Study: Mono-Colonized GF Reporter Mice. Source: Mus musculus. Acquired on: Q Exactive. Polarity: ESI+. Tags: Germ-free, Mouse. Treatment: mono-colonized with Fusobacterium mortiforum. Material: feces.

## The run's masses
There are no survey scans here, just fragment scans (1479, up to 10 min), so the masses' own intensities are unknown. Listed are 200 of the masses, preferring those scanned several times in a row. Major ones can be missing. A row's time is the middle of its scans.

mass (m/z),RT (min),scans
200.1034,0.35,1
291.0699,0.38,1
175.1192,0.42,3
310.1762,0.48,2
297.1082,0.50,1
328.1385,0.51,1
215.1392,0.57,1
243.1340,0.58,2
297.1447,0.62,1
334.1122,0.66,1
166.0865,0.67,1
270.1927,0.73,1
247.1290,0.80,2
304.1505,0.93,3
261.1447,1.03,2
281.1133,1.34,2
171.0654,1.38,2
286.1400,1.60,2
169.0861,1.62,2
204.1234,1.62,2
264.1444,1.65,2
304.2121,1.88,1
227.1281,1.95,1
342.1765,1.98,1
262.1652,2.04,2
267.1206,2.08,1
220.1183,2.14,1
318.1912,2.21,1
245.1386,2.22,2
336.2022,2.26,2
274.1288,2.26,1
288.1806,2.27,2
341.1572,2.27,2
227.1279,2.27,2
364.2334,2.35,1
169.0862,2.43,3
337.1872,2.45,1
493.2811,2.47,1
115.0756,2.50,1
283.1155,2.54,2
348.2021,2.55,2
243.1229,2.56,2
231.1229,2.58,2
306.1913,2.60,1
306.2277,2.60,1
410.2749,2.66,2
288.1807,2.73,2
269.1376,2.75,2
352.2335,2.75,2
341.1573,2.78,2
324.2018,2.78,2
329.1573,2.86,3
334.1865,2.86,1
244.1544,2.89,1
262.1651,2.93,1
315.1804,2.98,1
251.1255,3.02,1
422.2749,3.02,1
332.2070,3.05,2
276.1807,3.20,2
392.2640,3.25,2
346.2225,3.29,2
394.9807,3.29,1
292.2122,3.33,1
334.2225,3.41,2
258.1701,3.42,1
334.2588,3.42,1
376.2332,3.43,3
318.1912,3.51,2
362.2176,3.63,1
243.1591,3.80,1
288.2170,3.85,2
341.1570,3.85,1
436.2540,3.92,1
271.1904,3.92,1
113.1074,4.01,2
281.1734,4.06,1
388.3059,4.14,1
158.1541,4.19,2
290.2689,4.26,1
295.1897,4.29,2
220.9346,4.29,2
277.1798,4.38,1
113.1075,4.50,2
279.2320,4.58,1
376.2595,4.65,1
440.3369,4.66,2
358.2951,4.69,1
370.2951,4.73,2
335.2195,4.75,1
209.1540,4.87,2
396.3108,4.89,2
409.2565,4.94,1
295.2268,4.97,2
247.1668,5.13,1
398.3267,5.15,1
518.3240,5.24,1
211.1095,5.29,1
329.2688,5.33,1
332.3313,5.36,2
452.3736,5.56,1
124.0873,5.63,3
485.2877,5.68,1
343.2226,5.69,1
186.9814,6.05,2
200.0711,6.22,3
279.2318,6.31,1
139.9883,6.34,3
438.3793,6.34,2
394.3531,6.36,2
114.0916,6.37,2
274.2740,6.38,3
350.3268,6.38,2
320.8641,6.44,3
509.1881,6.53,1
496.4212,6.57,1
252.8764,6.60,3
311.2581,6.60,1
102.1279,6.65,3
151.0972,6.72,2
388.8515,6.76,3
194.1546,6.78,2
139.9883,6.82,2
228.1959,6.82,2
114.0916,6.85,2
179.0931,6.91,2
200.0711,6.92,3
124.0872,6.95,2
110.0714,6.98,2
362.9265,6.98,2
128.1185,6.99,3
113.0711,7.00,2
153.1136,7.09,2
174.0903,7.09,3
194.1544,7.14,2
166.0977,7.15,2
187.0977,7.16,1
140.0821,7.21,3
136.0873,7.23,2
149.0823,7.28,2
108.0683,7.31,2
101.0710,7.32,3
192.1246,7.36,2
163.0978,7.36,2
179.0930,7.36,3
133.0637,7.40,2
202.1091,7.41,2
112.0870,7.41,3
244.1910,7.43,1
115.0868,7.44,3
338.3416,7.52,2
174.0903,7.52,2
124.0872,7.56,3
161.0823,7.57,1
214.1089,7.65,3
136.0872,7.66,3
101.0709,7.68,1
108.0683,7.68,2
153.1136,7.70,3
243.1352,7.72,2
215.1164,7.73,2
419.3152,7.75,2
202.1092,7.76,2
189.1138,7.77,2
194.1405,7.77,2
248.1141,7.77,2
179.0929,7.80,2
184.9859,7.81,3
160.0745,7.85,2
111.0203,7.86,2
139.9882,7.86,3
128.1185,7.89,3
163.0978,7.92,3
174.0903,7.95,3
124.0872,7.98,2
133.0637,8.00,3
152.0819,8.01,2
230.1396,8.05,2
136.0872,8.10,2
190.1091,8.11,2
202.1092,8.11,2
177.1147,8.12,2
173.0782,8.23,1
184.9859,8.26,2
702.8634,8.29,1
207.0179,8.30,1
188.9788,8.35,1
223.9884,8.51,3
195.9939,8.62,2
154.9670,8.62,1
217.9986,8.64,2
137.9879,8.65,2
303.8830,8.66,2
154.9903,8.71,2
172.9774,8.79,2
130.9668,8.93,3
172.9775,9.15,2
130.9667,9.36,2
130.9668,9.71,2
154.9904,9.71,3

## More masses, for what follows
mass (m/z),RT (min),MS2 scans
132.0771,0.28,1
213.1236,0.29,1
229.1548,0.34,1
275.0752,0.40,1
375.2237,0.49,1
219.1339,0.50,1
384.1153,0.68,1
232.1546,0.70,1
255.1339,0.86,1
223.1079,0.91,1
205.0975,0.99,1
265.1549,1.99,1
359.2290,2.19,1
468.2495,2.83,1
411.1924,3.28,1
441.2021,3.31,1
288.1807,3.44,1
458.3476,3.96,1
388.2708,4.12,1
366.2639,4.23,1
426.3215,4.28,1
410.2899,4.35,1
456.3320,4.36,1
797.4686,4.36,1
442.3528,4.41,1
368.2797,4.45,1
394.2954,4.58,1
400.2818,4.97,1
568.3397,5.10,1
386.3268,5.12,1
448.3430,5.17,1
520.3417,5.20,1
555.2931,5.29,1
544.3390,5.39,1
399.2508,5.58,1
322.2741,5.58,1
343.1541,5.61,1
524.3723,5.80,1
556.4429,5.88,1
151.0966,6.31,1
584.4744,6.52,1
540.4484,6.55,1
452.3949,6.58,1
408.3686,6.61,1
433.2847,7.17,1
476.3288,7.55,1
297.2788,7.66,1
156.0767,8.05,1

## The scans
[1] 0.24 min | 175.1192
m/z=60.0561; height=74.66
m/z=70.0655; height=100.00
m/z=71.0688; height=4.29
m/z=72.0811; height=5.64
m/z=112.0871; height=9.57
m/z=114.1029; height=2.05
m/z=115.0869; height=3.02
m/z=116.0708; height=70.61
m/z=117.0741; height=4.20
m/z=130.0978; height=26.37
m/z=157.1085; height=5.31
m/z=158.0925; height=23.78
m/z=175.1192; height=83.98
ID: Level 2: Arginine | C6H14N4O2 | [M+H]+ | N(CCCC(N)C(=O)O)C(=N)N. Compound class: Organic acids and derivatives / Carboxylic acids and derivatives.
Annotated peaks:
- 175.1192 C6H15N4O2+ (precursor)
- 158.0925 C6H12N3O2+ (loss of NH3)
- 157.1085 C6H13N4O+ (loss of H2O)
- 130.0978 C5H12N3O+ (loss of CH3NO)
- 116.0708 C5H10NO2+ from *CCCC(N)C(=O)O
- 115.0869 C5H11N2O+ (loss of CH4N2O)
- 114.1029 C5H12N3+ (loss of CH3NO2)
- 112.0871 C5H10N3+ (loss of CH5NO2)
- 72.0811 C4H10N+ (loss of C2H5N3O2)
- 70.0655 C4H8N+ (loss of C2H7N3O2)

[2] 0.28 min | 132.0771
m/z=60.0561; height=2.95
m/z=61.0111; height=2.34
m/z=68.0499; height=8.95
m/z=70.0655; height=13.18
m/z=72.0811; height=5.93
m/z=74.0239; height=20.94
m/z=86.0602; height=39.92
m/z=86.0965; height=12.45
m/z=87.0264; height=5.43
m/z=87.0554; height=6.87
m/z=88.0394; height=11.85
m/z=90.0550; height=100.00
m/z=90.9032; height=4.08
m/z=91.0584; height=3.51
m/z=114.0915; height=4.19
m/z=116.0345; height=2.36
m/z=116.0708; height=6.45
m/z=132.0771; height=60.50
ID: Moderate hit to Creatine, CN(CC(=O)O)C(=N)N; C4H9N3O2 as [M+H]+. The formula is firmer than the structure. Compound class: Organic acids and derivatives / Carboxylic acids and derivatives.
Annotated peaks:
- 132.0771 C4H10N3O2+ (precursor)
- 90.0550 C3H8NO2+ (loss of CH2N2)
- 87.0554 C3H7N2O+ (loss of CH3NO)

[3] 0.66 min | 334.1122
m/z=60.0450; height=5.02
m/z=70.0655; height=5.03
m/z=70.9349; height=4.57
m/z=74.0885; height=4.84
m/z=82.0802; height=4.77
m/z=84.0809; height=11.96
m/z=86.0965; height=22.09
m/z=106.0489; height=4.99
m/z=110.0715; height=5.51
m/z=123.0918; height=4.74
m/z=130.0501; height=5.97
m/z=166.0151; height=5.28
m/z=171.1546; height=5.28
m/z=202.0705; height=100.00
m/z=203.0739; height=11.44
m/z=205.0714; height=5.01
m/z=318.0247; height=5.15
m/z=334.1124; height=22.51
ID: Tentatively N2,N2-Dimethylguanosine, CN(C)c1nc2c(ncn2C2OC(CO)C(O)C2O)c(=O)[nH]1 or a related isomer (C12H17N5O5, [M+Na]+). Estimated probability 0.52. Class: Purine nucleosides.
Possible structures for C12H17N5O5 [M+Na]+ (probability):
- 0.37 N2,N2-Dimethylguanosine, CN(C)c1nc2c(ncn2C2OC(CO)C(O)C2O)c(=O)[nH]1
- 0.63 not listed
Annotated peaks:
- 334.1124 C12H17N5NaO5+ (precursor)
- 202.0705 C7H9N5NaO+ (loss of C5H8O4)
- 130.0501 C5H8NO3+
- 123.0918 C7H11N2+
- 110.0715 C5H8N3+
- 86.0965 C5H12N+
- 84.0809 C5H10N+
- 70.0655 C4H8N+
- 60.0450 C2H6NO+

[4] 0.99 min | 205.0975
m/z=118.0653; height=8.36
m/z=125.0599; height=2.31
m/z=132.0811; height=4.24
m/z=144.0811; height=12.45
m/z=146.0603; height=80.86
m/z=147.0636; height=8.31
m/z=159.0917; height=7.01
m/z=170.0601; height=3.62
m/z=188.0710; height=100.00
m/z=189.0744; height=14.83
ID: Tryptophan, C11H12N2O2, [M+H]+, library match (level 2). SMILES NC(Cc1c[nH]c2ccccc12)C(=O)O The spectrum does not separate it from O=C(O)CNCc1c[nH]c2ccccc12. (Organoheterocyclic compounds > Indoles and derivatives).
Annotated peaks:
- 188.0710 C11H10NO2+ (loss of NH3)
- 170.0601 C11H8NO+ (loss of H2O + NH3)
- 159.0917 C10H11N2+ (loss of CH2O2)
- 146.0603 C9H8NO+ (loss of C2H5NO)
- 144.0811 C10H10N+ (loss of CH3NO2)
- 132.0811 C9H10N+ (loss of C2H3NO2)
- 118.0653 C8H8N+ (loss of C3H5NO2)

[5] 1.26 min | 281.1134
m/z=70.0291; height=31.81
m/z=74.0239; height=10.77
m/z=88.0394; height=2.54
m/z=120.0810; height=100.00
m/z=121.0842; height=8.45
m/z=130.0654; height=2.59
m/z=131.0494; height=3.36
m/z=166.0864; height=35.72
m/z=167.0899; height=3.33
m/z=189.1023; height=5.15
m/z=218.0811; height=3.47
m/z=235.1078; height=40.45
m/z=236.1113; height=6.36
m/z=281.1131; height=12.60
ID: Tentatively beta-aspartyl-phenylalanine, NC(CC(=O)NC(Cc1ccccc1)C(=O)O)C(=O)O (C13H16N2O5, [M+H]+). Estimated probability 0.62.
Possible structures for C13H16N2O5 [M+H]+ (probability):
- 0.62 beta-aspartyl-phenylalanine, NC(CC(=O)NC(Cc1ccccc1)C(=O)O)C(=O)O
- 0.05 Asp-Phe, NC(CC(=O)O)C(=O)NC(Cc1ccccc1)C(=O)O
- 0.33 not listed
Annotated peaks:
- 281.1131 C13H17N2O5+ (precursor)
- 235.1078 C12H15N2O3+ (loss of CH2O2)
- 189.1023 C11H13N2O+ (loss of C2H4O4)
- 166.0864 C9H12NO2+ (loss of C4H5NO3)
- 120.0810 C8H10N+ (loss of C5H7NO5)
- 74.0239 C2H4NO2+
- 70.0291 C3H4NO+

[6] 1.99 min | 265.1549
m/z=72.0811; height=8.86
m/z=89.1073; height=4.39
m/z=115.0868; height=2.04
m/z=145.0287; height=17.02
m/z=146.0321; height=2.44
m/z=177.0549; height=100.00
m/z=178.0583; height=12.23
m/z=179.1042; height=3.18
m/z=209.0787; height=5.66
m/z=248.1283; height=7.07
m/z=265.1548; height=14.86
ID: Feruloylputrescine, C14H20N2O3, [M+H]+, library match (level 2). SMILES COc1cc(C=CC(=O)NCCCCN)ccc1O. Belongs to Phenylpropanoids and polyketides / Cinnamic acids and derivatives.
Annotated peaks:
- 265.1548 C14H21N2O3+ (precursor)
- 248.1283 C14H18NO3+ (loss of NH3)
- 177.0549 C10H9O3+ feruloyl acylium
- 145.0287 C9H5O2+
- 115.0868 C5H11N2O+ from *C(=O)NCCCCN
- 89.1073 C4H13N2+ from *NCCCCN
- 72.0811 C4H10N+ from *CCCCN

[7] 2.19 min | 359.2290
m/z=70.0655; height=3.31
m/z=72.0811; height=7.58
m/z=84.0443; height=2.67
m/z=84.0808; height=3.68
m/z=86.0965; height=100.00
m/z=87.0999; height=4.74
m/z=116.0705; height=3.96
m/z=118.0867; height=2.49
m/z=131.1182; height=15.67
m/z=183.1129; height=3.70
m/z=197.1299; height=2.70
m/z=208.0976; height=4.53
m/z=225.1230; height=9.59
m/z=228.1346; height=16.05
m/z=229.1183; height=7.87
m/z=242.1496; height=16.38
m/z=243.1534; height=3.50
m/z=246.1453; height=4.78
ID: Tentatively Ile-Gln-Val, CCC(C)C(N)C(=O)NC(CCC(N)=O)C(=O)NC(C(=O)O)C(C)C or a related isomer (C16H30N4O5, [M+H]+). Estimated probability 0.52. Class: Carboxylic acids and derivatives.
Possible structures for C16H30N4O5 [M+H]+ (probability):
- 0.38 Ile-Gln-Val, CCC(C)C(N)C(=O)NC(CCC(N)=O)C(=O)NC(C(=O)O)C(C)C
- 0.11 Leu-Gln-Val, CC(C)CC(N)C(=O)NC(CCC(N)=O)C(=O)NC(C(=O)O)C(C)C
- 0.51 not listed
Annotated peaks:
- 246.1453 C10H20N3O4+ (loss of C6H11NO)
- 242.1496 C11H20N3O3+ (loss of C5H11NO2)
- 229.1183 C10H17N2O4+ (loss of C6H14N2O)
- 228.1346 C10H18N3O3+ (loss of C6H13NO2)
- 225.1230 C11H17N2O3+ (loss of C5H14N2O2)
- 131.1182 C6H15N2O+
- 86.0965 C5H12N+
- 72.0811 C4H10N+

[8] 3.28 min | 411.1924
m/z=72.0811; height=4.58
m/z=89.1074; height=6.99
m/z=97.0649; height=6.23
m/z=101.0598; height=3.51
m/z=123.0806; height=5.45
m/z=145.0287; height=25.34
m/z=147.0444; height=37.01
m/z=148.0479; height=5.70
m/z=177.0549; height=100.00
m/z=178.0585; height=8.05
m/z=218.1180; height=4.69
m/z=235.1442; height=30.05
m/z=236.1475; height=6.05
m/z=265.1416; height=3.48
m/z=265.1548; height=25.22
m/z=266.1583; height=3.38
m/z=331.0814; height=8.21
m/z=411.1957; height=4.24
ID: Likely COc1cc(C=CC(=O)NCCCCNC(=O)C=Cc2ccc(O)cc2)ccc1O (C23H26N2O5, [M+H]+). Estimated probability 0.70. Class: Cinnamic acids and derivatives.
Possible structures for C23H26N2O5 [M+H]+ (probability):
- 0.70 COc1cc(C=CC(=O)NCCCCNC(=O)C=Cc2ccc(O)cc2)ccc1O
- 0.04 Coumaroyl feruloylputrescine, COc1cc(C=CC(=O)N(CCCCN)C(=O)C=Cc2ccc(O)cc2)ccc1O
- 0.26 not listed
Annotated peaks:
- 411.1957 C23H27N2O5+ (precursor)
- 265.1548 C14H21N2O3+ (loss of C9H6O2)
- 235.1442 C13H19N2O2+ from *NCCCCNC(=O)C=Cc1ccc(O)cc1
- 218.1180 C13H16NO2+ from *CCCCNC(=O)C=Cc1ccc(O)cc1
- 177.0549 C10H9O3+ feruloyl acylium
- 147.0444 C9H7O2+ coumaroyl acylium
- 145.0287 C9H5O2+
- 123.0806 C8H11O+
- 97.0649 C6H9O+
- 89.1074 C4H13N2+
- 72.0811 C4H10N+

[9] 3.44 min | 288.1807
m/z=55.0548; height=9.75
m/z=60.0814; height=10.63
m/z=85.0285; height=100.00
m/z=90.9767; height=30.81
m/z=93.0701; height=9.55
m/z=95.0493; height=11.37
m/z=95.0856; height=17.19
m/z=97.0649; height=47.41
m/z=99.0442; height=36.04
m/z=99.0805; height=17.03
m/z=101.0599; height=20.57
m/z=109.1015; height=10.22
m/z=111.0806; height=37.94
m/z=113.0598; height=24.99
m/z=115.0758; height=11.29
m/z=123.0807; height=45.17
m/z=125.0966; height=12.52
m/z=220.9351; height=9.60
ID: Fragments are those of a acylcarnitine. Mass fits CAR 7:1;O, C14H25NO5, as [M+H]+.
Annotated peaks:
- 125.0966 C8H13O+ (loss of C6H13NO4)
- 123.0807 C8H11O+ (loss of C6H15NO4)
- 115.0758 C6H11O2+ (loss of C8H15NO3)
- 113.0598 C6H9O2+ (loss of C8H17NO3)
- 111.0806 C7H11O+ (loss of C7H15NO4)
- 109.1015 C8H13+ (loss of C6H13NO5)
- 101.0599 C5H9O2+ (loss of C9H17NO3)
- 99.0805 C6H11O+ (loss of C8H15NO4)
- 99.0442 C5H7O2+ (loss of C9H19NO3)
- 97.0649 C6H9O+ (loss of C8H17NO4)
- 95.0856 C7H11+ (loss of C7H15NO5)
- 95.0493 C6H7O+ (loss of C8H19NO4)
- 93.0701 C7H9+ (loss of C7H17NO5)
- 85.0285 C4H5O2+
- 60.0814 C3H10N+
- 55.0548 C4H7+

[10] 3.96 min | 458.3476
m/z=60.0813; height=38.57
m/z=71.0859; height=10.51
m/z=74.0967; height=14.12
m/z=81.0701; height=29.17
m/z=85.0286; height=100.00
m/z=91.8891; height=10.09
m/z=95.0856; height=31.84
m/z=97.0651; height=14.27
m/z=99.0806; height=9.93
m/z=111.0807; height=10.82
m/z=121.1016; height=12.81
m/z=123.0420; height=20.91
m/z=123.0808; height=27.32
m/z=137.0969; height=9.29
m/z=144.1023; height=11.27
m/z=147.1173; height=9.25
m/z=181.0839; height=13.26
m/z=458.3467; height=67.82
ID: Level 3: CAR 18:1;O2 | C25H47NO6 | [M+H]+. Only the carbons, unsaturation and extra oxygens of the chain are known.
Annotated peaks:
- 458.3467 C25H48NO6+ (precursor)
- 147.1173 C11H15+
- 144.1023 C7H14NO2+
- 137.0969 C9H13O+
- 123.0808 C8H11O+
- 121.1016 C9H13+
- 111.0807 C7H11O+
- 99.0806 C6H11O+
- 97.0651 C6H9O+
- 95.0856 C7H11+
- 85.0286 C4H5O2+
- 81.0701 C6H9+
- 74.0967 C4H12N+
- 71.0859 C5H11+
- 60.0813 C3H10N+

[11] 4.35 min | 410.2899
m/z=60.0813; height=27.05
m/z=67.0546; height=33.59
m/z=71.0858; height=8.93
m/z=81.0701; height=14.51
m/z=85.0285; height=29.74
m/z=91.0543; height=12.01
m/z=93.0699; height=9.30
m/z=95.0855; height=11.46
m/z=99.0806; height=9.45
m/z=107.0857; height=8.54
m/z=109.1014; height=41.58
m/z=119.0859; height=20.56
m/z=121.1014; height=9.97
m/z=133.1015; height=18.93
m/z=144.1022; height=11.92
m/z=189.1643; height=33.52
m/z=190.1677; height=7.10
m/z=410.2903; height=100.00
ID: Lipid: CAR 16:3;O (C23H39NO5, [M+H]+).
Annotated peaks:
- 410.2903 C23H40NO5+ (precursor)
- 189.1643 C14H21+
- 144.1022 C7H14NO2+
- 133.1015 C10H13+
- 121.1014 C9H13+
- 119.0859 C9H11+
- 109.1014 C8H13+
- 107.0857 C8H11+
- 99.0806 C6H11O+
- 95.0855 C7H11+
- 93.0699 C7H9+
- 91.0543 C7H7+
- 85.0285 C4H5O2+
- 81.0701 C6H9+
- 71.0858 C5H11+
- 67.0546 C5H7+
- 60.0813 C3H10N+

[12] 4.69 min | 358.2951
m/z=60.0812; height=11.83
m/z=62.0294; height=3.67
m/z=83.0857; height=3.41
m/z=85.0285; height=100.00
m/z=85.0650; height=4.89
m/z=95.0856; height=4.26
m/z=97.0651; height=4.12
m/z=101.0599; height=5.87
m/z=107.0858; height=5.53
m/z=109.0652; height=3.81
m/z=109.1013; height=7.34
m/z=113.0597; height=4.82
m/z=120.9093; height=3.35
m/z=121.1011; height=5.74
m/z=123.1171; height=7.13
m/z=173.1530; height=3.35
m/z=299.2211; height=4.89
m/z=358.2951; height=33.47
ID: acylcarnitine; CAR 13:0; C20H39NO4; [M+H]+. The spectrum gives chain length, not branching or attachment site.
Annotated peaks:
- 358.2951 C20H40NO4+ (precursor)
- 123.1171 C9H15+
- 121.1011 C9H13+
- 113.0597 C6H9O2+
- 109.1013 C8H13+
- 107.0858 C8H11+
- 101.0599 C5H9O2+
- 97.0651 C6H9O+
- 95.0856 C7H11+
- 85.0650 C5H9O+
- 85.0285 C4H5O2+
- 60.0812 C3H10N+

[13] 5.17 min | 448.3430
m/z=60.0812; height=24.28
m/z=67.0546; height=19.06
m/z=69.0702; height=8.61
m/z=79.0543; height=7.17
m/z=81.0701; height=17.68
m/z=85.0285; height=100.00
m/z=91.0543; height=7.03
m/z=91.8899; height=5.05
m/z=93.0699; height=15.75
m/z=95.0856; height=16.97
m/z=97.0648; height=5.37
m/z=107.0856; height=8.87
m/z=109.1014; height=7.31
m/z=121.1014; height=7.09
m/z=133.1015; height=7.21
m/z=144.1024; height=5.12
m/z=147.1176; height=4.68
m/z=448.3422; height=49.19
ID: Lipid CAR 20:4 (C27H45NO4, [M+H]+), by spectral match. (acylcarnitine).
Annotated peaks:
- 448.3422 C27H46NO4+ (precursor)
- 147.1176 C11H15+
- 144.1024 C7H14NO2+
- 133.1015 C10H13+
- 121.1014 C9H13+
- 109.1014 C8H13+
- 107.0856 C8H11+
- 95.0856 C7H11+
- 93.0699 C7H9+
- 91.0543 C7H7+
- 85.0285 C4H5O2+
- 81.0701 C6H9+
- 79.0543 C6H7+
- 69.0702 C5H9+
- 67.0546 C5H7+
- 60.0812 C3H10N+

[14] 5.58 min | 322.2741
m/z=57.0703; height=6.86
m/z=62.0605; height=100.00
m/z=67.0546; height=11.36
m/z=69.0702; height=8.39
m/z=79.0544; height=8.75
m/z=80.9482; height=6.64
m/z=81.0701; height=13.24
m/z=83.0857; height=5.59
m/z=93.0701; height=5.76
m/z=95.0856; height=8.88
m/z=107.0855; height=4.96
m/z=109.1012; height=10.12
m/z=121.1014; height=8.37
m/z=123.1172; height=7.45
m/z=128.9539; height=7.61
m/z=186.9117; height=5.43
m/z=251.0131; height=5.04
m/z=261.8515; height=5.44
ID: Level 3: NAE 18:3 | C20H35NO2 | [M+H]+.
Annotated peaks:
- 123.1172 C9H15+ (loss of C11H21NO2)
- 121.1014 C9H13+
- 109.1012 C8H13+
- 107.0855 C8H11+
- 95.0856 C7H11+
- 93.0701 C7H9+
- 83.0857 C6H11+
- 81.0701 C6H9+
- 79.0544 C6H7+
- 69.0702 C5H9+
- 67.0546 C5H7+
- 62.0605 C2H8NO+
- 57.0703 C4H9+

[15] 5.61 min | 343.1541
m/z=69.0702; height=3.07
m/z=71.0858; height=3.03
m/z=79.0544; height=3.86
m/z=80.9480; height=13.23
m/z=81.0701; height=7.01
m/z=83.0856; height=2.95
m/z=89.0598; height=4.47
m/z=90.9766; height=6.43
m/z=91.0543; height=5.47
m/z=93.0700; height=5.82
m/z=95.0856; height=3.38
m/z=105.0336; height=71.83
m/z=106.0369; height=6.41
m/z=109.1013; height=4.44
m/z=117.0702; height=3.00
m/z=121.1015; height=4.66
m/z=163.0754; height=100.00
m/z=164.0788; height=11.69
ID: Tentatively Di(propylene glycol) dibenzoate, CC(COCC(C)OC(=O)c1ccccc1)OC(=O)c1ccccc1 (C20H22O5, [M+H]+). Estimated probability 0.57. Class: Benzene and substituted derivatives.
Possible structures for C20H22O5 [M+H]+ (probability):
- 0.57 Di(propylene glycol) dibenzoate, CC(COCC(C)OC(=O)c1ccccc1)OC(=O)c1ccccc1
- 0.11 2-(2-benzoyloxypropoxy)propyl benzoate, CC(COC(=O)c1ccccc1)OCC(C)OC(=O)c1ccccc1
- 0.10 3-(3-benzoyloxypropoxy)propyl benzoate, O=C(OCCCOCCCOC(=O)c1ccccc1)c1ccccc1
- 0.09 2-(1-benzoyloxypropan-2-yloxy)propyl benzoate, CC(COC(=O)c1ccccc1)OC(C)COC(=O)c1ccccc1
- 0.13 not listed
Annotated peaks:
- 163.0754 C10H11O2+ (loss of C10H12O3)
- 121.1015 C9H13+
- 109.1013 C8H13+
- 105.0336 C7H5O+
- 93.0700 C7H9+
- 91.0543 C7H7+
- 81.0701 C6H9+

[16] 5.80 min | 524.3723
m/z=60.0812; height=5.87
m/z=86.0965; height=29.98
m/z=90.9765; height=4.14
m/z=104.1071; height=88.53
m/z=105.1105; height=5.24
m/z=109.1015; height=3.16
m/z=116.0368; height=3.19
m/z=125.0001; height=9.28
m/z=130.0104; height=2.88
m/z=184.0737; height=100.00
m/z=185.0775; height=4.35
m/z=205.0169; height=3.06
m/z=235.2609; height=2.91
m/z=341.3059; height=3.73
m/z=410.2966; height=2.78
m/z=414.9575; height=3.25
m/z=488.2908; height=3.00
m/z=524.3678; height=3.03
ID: lysophosphatidylcholine; LPC 18:0; C26H54NO7P; [M+H]+.
Annotated peaks:
- 524.3678 C26H55NO7P+ (precursor)
- 184.0737 C5H15NO4P+
- 125.0001 C2H6O4P+
- 104.1071 C5H14NO+
- 86.0965 C5H12N+
- 60.0812 C3H10N+

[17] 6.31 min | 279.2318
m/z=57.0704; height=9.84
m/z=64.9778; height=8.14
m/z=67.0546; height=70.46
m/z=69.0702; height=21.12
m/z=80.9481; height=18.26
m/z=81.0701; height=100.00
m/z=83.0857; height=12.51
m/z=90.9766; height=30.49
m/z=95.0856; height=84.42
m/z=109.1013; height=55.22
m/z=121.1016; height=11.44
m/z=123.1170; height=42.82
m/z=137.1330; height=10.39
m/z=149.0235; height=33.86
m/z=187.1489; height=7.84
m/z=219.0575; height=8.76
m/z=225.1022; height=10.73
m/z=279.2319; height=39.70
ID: A weak lead: FA 18:2;O, C18H32O3, [M+H-H2O]+. Estimated probability 0.66.
Annotated peaks:
- 279.2319 C18H31O2+ (precursor)
- 137.1330 C10H17+ (loss of C8H14O2)
- 123.1170 C9H15+ (loss of C9H16O2)
- 121.1016 C9H13+ (loss of C9H18O2)
- 109.1013 C8H13+ (loss of C10H18O2)
- 95.0856 C7H11+ (loss of C11H20O2)
- 83.0857 C6H11+ (loss of C12H20O2)
- 81.0701 C6H9+ (loss of C12H22O2)
- 69.0702 C5H9+
- 67.0546 C5H7+
- 57.0704 C4H9+

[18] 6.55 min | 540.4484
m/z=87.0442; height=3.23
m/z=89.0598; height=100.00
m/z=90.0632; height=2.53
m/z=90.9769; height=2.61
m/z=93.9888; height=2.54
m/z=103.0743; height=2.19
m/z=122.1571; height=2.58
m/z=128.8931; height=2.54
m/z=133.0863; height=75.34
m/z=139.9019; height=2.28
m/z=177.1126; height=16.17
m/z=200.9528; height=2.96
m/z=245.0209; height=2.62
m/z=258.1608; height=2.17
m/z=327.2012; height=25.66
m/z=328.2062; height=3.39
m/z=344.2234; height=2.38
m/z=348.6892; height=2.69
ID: Tentatively CCCCCCCCCCCCCCOCCOCCOCCOCCOCCOCCOCCO or a related isomer (C28H58O8, [M+NH4]+). Estimated probability 0.60. Class: Organooxygen compounds.
Annotated peaks:
- 327.2012 C14H31O8+

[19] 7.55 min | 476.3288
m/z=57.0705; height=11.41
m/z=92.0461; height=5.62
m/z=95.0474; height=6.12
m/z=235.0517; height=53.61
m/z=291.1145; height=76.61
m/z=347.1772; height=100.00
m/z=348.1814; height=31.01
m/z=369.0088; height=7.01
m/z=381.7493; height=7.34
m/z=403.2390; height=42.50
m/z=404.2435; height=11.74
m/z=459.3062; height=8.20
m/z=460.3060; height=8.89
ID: Tentatively bis(2,4-ditert-butylphenyl) hydrogen phosphite, CC(C)(C)c1ccc(OP(O)Oc2ccc(C(C)(C)C)cc2C(C)(C)C)c(C(C)(C)C)c1 (C28H43O3P, [M+NH4]+). Estimated probability 0.58. Class: Benzene and substituted derivatives.
Possible structures for C28H43O3P [M+NH4]+ (probability):
- 0.58 bis(2,4-ditert-butylphenyl) hydrogen phosphite, CC(C)(C)c1ccc(OP(O)Oc2ccc(C(C)(C)C)cc2C(C)(C)C)c(C(C)(C)C)c1
- 0.42 not listed
Annotated peaks:
- 403.2390 C24H36O3P+ (loss of C4H11N)
- 347.1772 C20H28O3P+ (loss of C8H19N)
- 291.1145 C16H20O3P+ (loss of C12H27N)
- 235.0517 C12H12O3P+
- 57.0705 C4H9+

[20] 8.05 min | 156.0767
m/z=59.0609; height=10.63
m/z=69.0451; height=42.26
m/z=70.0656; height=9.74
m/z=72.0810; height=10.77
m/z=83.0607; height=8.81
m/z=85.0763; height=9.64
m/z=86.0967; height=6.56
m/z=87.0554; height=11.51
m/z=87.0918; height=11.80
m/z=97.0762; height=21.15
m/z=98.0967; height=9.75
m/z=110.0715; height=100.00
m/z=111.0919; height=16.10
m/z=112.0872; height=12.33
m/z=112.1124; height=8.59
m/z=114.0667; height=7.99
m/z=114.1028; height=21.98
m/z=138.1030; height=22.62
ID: Tentatively histidine, NC(Cc1c[nH]cn1)C(=O)O (C6H9N3O2, [M+H]+). Estimated probability 0.63.
Possible structures for C6H9N3O2 [M+H]+ (probability):
- 0.63 histidine, NC(Cc1c[nH]cn1)C(=O)O
- 0.37 not listed
Annotated peaks:
- 114.0667 C4H8N3O+ (loss of C2H2O)
- 112.0872 C5H10N3+ (loss of CO2)
- 110.0715 C5H8N3+ (loss of CH2O2)
- 97.0762 C5H9N2+ (loss of CHNO2)
- 87.0554 C3H7N2O+ (loss of C3H3NO)
- 85.0763 C4H9N2+ (loss of C2HNO2)
- 83.0607 C4H7N2+ (loss of C2H3NO2)
- 72.0810 C4H10N+ (loss of C2N2O2)
- 70.0656 C4H8N+ (loss of C2H2N2O2)
- 69.0451 C3H5N2+ (loss of C3H5NO2)
- 59.0609 C2H7N2+ (loss of C4H3NO2)

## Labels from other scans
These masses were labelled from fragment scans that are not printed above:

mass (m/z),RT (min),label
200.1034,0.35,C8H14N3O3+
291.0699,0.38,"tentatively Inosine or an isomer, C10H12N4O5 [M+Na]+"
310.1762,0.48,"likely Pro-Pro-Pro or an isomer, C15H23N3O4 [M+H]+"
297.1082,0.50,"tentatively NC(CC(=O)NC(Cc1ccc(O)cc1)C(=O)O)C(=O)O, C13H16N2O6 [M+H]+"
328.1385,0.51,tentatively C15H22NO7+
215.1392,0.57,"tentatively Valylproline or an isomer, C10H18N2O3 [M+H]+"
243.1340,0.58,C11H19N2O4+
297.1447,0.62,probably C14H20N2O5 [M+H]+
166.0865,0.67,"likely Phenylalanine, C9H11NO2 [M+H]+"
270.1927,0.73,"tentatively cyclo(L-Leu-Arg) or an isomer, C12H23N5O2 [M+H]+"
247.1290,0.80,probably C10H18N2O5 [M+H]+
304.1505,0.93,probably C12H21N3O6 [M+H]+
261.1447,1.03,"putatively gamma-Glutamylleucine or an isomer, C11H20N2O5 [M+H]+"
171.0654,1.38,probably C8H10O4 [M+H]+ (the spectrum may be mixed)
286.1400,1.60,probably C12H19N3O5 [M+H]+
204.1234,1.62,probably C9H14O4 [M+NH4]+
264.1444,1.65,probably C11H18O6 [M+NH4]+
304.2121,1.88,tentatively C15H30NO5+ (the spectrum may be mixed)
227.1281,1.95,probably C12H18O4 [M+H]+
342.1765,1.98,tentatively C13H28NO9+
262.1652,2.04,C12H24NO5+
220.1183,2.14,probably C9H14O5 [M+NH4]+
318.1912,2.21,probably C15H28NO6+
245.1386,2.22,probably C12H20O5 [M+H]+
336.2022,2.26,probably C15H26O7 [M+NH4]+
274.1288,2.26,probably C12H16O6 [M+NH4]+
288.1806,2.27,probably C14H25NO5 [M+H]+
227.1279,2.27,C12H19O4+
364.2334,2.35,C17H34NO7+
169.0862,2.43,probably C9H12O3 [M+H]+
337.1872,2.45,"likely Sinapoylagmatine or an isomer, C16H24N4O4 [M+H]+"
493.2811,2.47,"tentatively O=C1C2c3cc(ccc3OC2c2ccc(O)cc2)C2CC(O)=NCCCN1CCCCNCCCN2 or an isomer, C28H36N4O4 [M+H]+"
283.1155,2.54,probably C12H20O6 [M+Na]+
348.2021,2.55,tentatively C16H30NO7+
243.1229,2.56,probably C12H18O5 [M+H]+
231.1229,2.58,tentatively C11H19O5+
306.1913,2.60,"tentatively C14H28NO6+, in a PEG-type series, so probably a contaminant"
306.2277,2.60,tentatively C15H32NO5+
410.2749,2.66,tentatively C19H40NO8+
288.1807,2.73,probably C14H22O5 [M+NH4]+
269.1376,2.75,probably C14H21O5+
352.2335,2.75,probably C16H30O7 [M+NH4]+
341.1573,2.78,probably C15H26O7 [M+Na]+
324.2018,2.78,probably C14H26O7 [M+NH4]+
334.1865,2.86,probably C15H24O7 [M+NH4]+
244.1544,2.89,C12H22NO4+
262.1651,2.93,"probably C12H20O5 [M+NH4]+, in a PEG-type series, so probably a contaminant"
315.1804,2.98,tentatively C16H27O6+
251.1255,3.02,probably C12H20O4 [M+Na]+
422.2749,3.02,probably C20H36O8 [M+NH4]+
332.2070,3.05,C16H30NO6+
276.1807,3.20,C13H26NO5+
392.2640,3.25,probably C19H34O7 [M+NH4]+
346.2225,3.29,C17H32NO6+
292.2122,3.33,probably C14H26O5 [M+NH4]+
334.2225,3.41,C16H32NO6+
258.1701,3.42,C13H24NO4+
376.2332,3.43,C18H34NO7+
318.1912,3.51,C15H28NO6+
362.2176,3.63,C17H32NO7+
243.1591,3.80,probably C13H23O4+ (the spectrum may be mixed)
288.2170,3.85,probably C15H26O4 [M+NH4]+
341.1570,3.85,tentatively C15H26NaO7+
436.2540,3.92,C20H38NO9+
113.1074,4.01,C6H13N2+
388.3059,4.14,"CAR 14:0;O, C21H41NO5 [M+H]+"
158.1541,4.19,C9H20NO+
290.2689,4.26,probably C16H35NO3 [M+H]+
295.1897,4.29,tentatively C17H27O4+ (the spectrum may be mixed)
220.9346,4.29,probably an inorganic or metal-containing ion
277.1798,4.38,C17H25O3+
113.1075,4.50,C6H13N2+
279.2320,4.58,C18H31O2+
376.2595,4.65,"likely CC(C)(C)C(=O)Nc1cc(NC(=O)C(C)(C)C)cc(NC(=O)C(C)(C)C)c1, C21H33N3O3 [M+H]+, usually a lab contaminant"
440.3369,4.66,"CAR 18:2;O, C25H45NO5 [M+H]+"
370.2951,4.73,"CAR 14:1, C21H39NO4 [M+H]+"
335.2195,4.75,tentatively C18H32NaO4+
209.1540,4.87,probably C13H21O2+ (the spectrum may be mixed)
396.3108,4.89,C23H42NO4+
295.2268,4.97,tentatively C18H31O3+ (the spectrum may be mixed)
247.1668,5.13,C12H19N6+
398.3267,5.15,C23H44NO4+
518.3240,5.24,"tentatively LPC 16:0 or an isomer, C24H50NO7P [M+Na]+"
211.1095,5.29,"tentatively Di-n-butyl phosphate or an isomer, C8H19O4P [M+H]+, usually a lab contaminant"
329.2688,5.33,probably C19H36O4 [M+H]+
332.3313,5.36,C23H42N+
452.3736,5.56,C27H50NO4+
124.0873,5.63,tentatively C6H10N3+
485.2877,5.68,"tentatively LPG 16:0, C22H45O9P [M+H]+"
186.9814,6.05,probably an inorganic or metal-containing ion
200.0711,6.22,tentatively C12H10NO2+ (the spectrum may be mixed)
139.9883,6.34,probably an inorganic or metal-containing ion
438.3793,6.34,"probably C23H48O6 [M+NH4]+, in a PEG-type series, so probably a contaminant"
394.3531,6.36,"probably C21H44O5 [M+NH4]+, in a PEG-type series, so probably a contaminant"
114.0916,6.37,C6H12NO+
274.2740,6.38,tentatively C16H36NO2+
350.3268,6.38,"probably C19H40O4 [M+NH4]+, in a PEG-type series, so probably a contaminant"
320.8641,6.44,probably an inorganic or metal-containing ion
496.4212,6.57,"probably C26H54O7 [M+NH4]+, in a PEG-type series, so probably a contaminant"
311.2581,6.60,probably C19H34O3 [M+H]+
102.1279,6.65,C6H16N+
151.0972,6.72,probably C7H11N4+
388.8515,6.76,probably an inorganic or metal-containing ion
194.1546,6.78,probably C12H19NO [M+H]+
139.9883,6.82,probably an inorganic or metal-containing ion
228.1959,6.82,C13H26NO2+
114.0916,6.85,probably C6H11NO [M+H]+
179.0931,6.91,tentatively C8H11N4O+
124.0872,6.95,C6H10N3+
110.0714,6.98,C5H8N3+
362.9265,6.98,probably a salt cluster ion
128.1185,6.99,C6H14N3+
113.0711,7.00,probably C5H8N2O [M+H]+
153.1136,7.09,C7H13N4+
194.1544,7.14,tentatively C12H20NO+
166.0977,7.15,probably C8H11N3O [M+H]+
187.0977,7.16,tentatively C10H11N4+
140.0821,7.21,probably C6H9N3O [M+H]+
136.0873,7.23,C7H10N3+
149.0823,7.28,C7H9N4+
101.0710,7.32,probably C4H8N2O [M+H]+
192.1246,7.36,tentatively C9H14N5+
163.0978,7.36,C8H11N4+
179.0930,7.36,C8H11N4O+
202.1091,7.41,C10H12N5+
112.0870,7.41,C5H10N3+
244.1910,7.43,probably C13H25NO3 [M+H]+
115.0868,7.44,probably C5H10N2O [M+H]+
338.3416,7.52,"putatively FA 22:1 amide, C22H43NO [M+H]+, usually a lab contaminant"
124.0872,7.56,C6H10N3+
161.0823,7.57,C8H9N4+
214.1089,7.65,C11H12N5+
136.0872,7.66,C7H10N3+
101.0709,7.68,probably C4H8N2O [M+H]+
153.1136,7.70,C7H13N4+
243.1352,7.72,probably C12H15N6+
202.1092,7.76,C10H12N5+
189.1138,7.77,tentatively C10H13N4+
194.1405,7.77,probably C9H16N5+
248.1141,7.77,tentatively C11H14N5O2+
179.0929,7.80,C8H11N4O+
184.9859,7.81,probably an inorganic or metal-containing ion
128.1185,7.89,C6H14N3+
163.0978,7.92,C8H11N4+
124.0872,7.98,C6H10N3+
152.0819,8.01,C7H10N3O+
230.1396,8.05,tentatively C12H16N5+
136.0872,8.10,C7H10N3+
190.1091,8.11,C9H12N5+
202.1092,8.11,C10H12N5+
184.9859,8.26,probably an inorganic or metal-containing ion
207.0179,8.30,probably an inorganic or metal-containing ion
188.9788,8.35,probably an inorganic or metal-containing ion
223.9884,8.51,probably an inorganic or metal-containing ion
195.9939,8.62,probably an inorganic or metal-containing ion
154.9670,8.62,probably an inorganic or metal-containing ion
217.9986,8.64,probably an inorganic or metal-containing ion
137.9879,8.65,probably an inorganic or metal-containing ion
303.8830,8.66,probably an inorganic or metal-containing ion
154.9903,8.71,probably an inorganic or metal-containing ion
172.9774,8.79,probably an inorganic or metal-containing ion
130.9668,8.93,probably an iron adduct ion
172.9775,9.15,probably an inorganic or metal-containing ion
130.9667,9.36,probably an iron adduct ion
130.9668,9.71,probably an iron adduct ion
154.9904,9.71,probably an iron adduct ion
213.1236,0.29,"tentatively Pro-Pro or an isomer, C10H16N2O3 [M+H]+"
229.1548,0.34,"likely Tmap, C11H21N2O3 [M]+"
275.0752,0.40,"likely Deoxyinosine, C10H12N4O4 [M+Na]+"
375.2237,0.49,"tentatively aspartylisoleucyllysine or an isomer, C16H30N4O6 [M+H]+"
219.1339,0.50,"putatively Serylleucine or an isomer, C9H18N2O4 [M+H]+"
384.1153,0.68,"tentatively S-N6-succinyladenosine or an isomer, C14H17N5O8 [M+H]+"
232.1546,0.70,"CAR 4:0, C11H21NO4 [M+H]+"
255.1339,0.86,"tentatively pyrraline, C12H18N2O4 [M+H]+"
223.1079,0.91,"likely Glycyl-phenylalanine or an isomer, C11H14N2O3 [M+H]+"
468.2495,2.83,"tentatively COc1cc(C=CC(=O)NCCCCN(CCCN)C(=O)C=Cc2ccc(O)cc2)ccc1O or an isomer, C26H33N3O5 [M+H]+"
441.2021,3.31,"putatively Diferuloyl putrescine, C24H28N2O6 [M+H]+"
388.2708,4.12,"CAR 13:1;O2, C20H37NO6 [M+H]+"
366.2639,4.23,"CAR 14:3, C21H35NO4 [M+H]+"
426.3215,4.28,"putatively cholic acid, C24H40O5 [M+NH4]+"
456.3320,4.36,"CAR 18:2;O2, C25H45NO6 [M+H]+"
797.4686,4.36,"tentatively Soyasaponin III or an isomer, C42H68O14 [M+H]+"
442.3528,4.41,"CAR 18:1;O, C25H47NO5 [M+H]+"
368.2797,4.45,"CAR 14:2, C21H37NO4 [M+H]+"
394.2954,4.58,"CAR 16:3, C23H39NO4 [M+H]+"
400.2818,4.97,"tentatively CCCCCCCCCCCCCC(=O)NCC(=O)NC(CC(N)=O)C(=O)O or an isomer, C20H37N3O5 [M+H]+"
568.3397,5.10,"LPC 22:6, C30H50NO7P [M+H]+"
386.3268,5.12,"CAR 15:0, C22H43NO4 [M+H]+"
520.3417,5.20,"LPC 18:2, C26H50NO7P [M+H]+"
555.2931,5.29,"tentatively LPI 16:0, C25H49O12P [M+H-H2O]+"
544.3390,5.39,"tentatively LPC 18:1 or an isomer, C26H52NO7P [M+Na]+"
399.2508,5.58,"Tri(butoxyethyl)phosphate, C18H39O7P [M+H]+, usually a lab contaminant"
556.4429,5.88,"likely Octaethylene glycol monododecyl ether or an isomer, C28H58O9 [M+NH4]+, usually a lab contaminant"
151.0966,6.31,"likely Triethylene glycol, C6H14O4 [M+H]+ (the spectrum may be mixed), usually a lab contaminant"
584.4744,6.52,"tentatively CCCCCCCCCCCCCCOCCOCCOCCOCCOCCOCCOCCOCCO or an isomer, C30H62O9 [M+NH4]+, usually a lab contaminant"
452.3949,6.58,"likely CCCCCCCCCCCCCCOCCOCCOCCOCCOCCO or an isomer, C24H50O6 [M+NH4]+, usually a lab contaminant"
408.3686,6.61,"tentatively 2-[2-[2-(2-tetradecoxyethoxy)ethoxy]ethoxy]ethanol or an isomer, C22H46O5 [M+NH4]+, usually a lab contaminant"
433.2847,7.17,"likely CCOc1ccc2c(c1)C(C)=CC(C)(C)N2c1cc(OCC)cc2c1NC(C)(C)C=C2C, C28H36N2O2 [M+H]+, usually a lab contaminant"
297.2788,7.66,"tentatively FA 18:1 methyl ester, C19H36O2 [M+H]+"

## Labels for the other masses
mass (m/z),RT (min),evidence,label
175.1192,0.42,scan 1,"putatively Arginine, C6H14N4O2 [M+H]+"
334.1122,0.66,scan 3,"tentatively N2,N2-Dimethylguanosine or an isomer, C12H17N5O5 [M+Na]+"
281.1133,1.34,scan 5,"tentatively beta-aspartyl-phenylalanine, C13H16N2O5 [M+H]+"
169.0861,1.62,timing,probably [M+H-H2O]+ of the molecule that gives 204.1234 (C9H14O4)
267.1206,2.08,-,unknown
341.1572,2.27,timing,probably [M+Na]+ of the molecule that gives 336.2022 (C15H26O7)
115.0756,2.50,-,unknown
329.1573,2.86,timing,probably [M+Na]+ of the molecule that gives 324.2018 (C14H26O7)
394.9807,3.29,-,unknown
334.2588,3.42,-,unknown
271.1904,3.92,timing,probably [M+H]+ of the molecule that gives 288.2170 (C15H26O4)
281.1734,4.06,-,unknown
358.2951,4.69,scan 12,"CAR 13:0, C20H39NO4 [M+H]+"
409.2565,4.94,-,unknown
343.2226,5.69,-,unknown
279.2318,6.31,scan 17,"tentatively FA 18:2;O, C18H32O3 [M+H-H2O]+"
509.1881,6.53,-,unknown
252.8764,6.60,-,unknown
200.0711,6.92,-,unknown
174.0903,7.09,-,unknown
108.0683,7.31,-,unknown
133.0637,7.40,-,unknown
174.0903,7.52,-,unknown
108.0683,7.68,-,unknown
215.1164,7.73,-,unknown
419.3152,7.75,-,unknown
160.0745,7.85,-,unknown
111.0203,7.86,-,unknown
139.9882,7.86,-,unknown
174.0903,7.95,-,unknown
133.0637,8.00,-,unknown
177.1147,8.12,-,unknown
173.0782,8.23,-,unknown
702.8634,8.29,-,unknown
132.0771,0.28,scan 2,"tentatively Creatine or an isomer, C4H9N3O2 [M+H]+"
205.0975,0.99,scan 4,"putatively Tryptophan or an isomer, C11H12N2O2 [M+H]+"
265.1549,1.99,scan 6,"putatively Feruloylputrescine, C14H20N2O3 [M+H]+"
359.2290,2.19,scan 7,"tentatively Ile-Gln-Val or an isomer, C16H30N4O5 [M+H]+"
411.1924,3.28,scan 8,"likely COc1cc(C=CC(=O)NCCCCNC(=O)C=Cc2ccc(O)cc2)ccc1O, C23H26N2O5 [M+H]+"
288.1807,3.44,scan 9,"CAR 7:1;O, C14H25NO5 [M+H]+"
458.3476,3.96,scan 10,"CAR 18:1;O2, C25H47NO6 [M+H]+"
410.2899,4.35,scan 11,"CAR 16:3;O, C23H39NO5 [M+H]+"
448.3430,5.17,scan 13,"putatively CAR 20:4, C27H45NO4 [M+H]+"
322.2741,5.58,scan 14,"NAE 18:3, C20H35NO2 [M+H]+"
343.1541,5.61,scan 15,"tentatively Di(propylene glycol) dibenzoate, C20H22O5 [M+H]+, usually a lab contaminant"
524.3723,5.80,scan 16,"LPC 18:0, C26H54NO7P [M+H]+"
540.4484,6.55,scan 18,"tentatively CCCCCCCCCCCCCCOCCOCCOCCOCCOCCOCCOCCO or an isomer, C28H58O8 [M+NH4]+, usually a lab contaminant"
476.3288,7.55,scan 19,"tentatively bis(2,4-ditert-butylphenyl) hydrogen phosphite, C28H43O3P [M+NH4]+, usually a lab contaminant"
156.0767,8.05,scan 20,"tentatively histidine, C6H9N3O2 [M+H]+"

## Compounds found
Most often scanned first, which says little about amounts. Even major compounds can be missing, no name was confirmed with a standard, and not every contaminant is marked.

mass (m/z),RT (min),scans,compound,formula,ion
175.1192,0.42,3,putatively Arginine,C6H14N4O2,[M+H]+
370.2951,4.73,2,CAR 14:1,C21H39NO4,[M+H]+
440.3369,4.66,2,CAR 18:2;O,C25H45NO5,[M+H]+
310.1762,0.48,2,likely Pro-Pro-Pro or an isomer,C15H23N3O4,[M+H]+
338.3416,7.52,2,"putatively FA 22:1 amide, usually a lab contaminant",C22H43NO,[M+H]+
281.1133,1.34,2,tentatively beta-aspartyl-phenylalanine,C13H16N2O5,[M+H]+
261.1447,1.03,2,putatively gamma-Glutamylleucine or an isomer,C11H20N2O5,[M+H]+
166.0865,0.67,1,likely Phenylalanine,C9H11NO2,[M+H]+
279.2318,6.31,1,tentatively FA 18:2;O,C18H32O3,[M+H-H2O]+
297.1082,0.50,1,tentatively NC(CC(=O)NC(Cc1ccc(O)cc1)C(=O)O)C(=O)O,C13H16N2O6,[M+H]+
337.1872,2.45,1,likely Sinapoylagmatine or an isomer,C16H24N4O4,[M+H]+
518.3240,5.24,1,tentatively LPC 16:0 or an isomer,C24H50NO7P,[M+Na]+
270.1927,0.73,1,tentatively cyclo(L-Leu-Arg) or an isomer,C12H23N5O2,[M+H]+
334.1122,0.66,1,"tentatively N2,N2-Dimethylguanosine or an isomer",C12H17N5O5,[M+Na]+
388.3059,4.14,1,CAR 14:0;O,C21H41NO5,[M+H]+
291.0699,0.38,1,tentatively Inosine or an isomer,C10H12N4O5,[M+Na]+
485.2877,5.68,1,tentatively LPG 16:0,C22H45O9P,[M+H]+
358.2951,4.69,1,CAR 13:0,C20H39NO4,[M+H]+
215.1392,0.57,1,tentatively Valylproline or an isomer,C10H18N2O3,[M+H]+
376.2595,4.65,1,"likely CC(C)(C)C(=O)Nc1cc(NC(=O)C(C)(C)C)cc(NC(=O)C(C)(C)C)c1, usually a lab contaminant",C21H33N3O3,[M+H]+
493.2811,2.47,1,tentatively O=C1C2c3cc(ccc3OC2c2ccc(O)cc2)C2CC(O)=NCCCN1CCCCNCCCN2 or an isomer,C28H36N4O4,[M+H]+
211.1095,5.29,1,"tentatively Di-n-butyl phosphate or an isomer, usually a lab contaminant",C8H19O4P,[M+H]+
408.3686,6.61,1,"tentatively 2-[2-[2-(2-tetradecoxyethoxy)ethoxy]ethoxy]ethanol or an isomer, usually a lab contaminant",C22H46O5,[M+NH4]+
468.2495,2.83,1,tentatively COc1cc(C=CC(=O)NCCCCN(CCCN)C(=O)C=Cc2ccc(O)cc2)ccc1O or an isomer,C26H33N3O5,[M+H]+
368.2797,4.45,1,CAR 14:2,C21H37NO4,[M+H]+
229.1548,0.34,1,likely Tmap,C11H21N2O3,[M]+
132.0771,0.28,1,tentatively Creatine or an isomer,C4H9N3O2,[M+H]+
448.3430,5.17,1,putatively CAR 20:4,C27H45NO4,[M+H]+
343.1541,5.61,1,"tentatively Di(propylene glycol) dibenzoate, usually a lab contaminant",C20H22O5,[M+H]+
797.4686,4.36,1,tentatively Soyasaponin III or an isomer,C42H68O14,[M+H]+
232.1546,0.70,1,CAR 4:0,C11H21NO4,[M+H]+
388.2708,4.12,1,CAR 13:1;O2,C20H37NO6,[M+H]+
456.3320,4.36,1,CAR 18:2;O2,C25H45NO6,[M+H]+
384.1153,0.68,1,tentatively S-N6-succinyladenosine or an isomer,C14H17N5O8,[M+H]+
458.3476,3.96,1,CAR 18:1;O2,C25H47NO6,[M+H]+
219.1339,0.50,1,putatively Serylleucine or an isomer,C9H18N2O4,[M+H]+
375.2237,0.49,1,tentatively aspartylisoleucyllysine or an isomer,C16H30N4O6,[M+H]+
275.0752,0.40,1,likely Deoxyinosine,C10H12N4O4,[M+Na]+
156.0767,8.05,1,tentatively histidine,C6H9N3O2,[M+H]+
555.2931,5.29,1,tentatively LPI 16:0,C25H49O12P,[M+H-H2O]+
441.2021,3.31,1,putatively Diferuloyl putrescine,C24H28N2O6,[M+H]+
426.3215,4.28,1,putatively cholic acid,C24H40O5,[M+NH4]+
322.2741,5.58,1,NAE 18:3,C20H35NO2,[M+H]+
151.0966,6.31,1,"likely Triethylene glycol (the spectrum may be mixed), usually a lab contaminant",C6H14O4,[M+H]+
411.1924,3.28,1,likely COc1cc(C=CC(=O)NCCCCNC(=O)C=Cc2ccc(O)cc2)ccc1O,C23H26N2O5,[M+H]+
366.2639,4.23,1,CAR 14:3,C21H35NO4,[M+H]+
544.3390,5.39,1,tentatively LPC 18:1 or an isomer,C26H52NO7P,[M+Na]+
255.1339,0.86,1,tentatively pyrraline,C12H18N2O4,[M+H]+
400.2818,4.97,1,tentatively CCCCCCCCCCCCCC(=O)NCC(=O)NC(CC(N)=O)C(=O)O or an isomer,C20H37N3O5,[M+H]+
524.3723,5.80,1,LPC 18:0,C26H54NO7P,[M+H]+
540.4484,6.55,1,"tentatively CCCCCCCCCCCCCCOCCOCCOCCOCCOCCOCCOCCO or an isomer, usually a lab contaminant",C28H58O8,[M+NH4]+
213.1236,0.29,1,tentatively Pro-Pro or an isomer,C10H16N2O3,[M+H]+
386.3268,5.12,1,CAR 15:0,C22H43NO4,[M+H]+
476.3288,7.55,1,"tentatively bis(2,4-ditert-butylphenyl) hydrogen phosphite, usually a lab contaminant",C28H43O3P,[M+NH4]+
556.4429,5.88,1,"likely Octaethylene glycol monododecyl ether or an isomer, usually a lab contaminant",C28H58O9,[M+NH4]+
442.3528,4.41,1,CAR 18:1;O,C25H47NO5,[M+H]+
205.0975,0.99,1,putatively Tryptophan or an isomer,C11H12N2O2,[M+H]+
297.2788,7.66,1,tentatively FA 18:1 methyl ester,C19H36O2,[M+H]+
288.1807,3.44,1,CAR 7:1;O,C14H25NO5,[M+H]+
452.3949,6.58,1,"likely CCCCCCCCCCCCCCOCCOCCOCCOCCOCCO or an isomer, usually a lab contaminant",C24H50O6,[M+NH4]+
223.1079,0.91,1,likely Glycyl-phenylalanine or an isomer,C11H14N2O3,[M+H]+
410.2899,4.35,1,CAR 16:3;O,C23H39NO5,[M+H]+
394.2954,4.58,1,CAR 16:3,C23H39NO4,[M+H]+
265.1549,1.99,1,putatively Feruloylputrescine,C14H20N2O3,[M+H]+
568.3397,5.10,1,LPC 22:6,C30H50NO7P,[M+H]+
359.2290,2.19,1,tentatively Ile-Gln-Val or an isomer,C16H30N4O5,[M+H]+
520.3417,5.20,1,LPC 18:2,C26H50NO7P,[M+H]+
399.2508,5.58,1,"Tri(butoxyethyl)phosphate, usually a lab contaminant",C18H39O7P,[M+H]+
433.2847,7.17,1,"likely CCOc1ccc2c(c1)C(C)=CC(C)(C)N2c1cc(OCC)cc2c1NC(C)(C)C=C2C, usually a lab contaminant",C28H36N2O2,[M+H]+
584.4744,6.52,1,"tentatively CCCCCCCCCCCCCCOCCOCCOCCOCCOCCOCCOCCOCCO or an isomer, usually a lab contaminant",C30H62O9,[M+NH4]+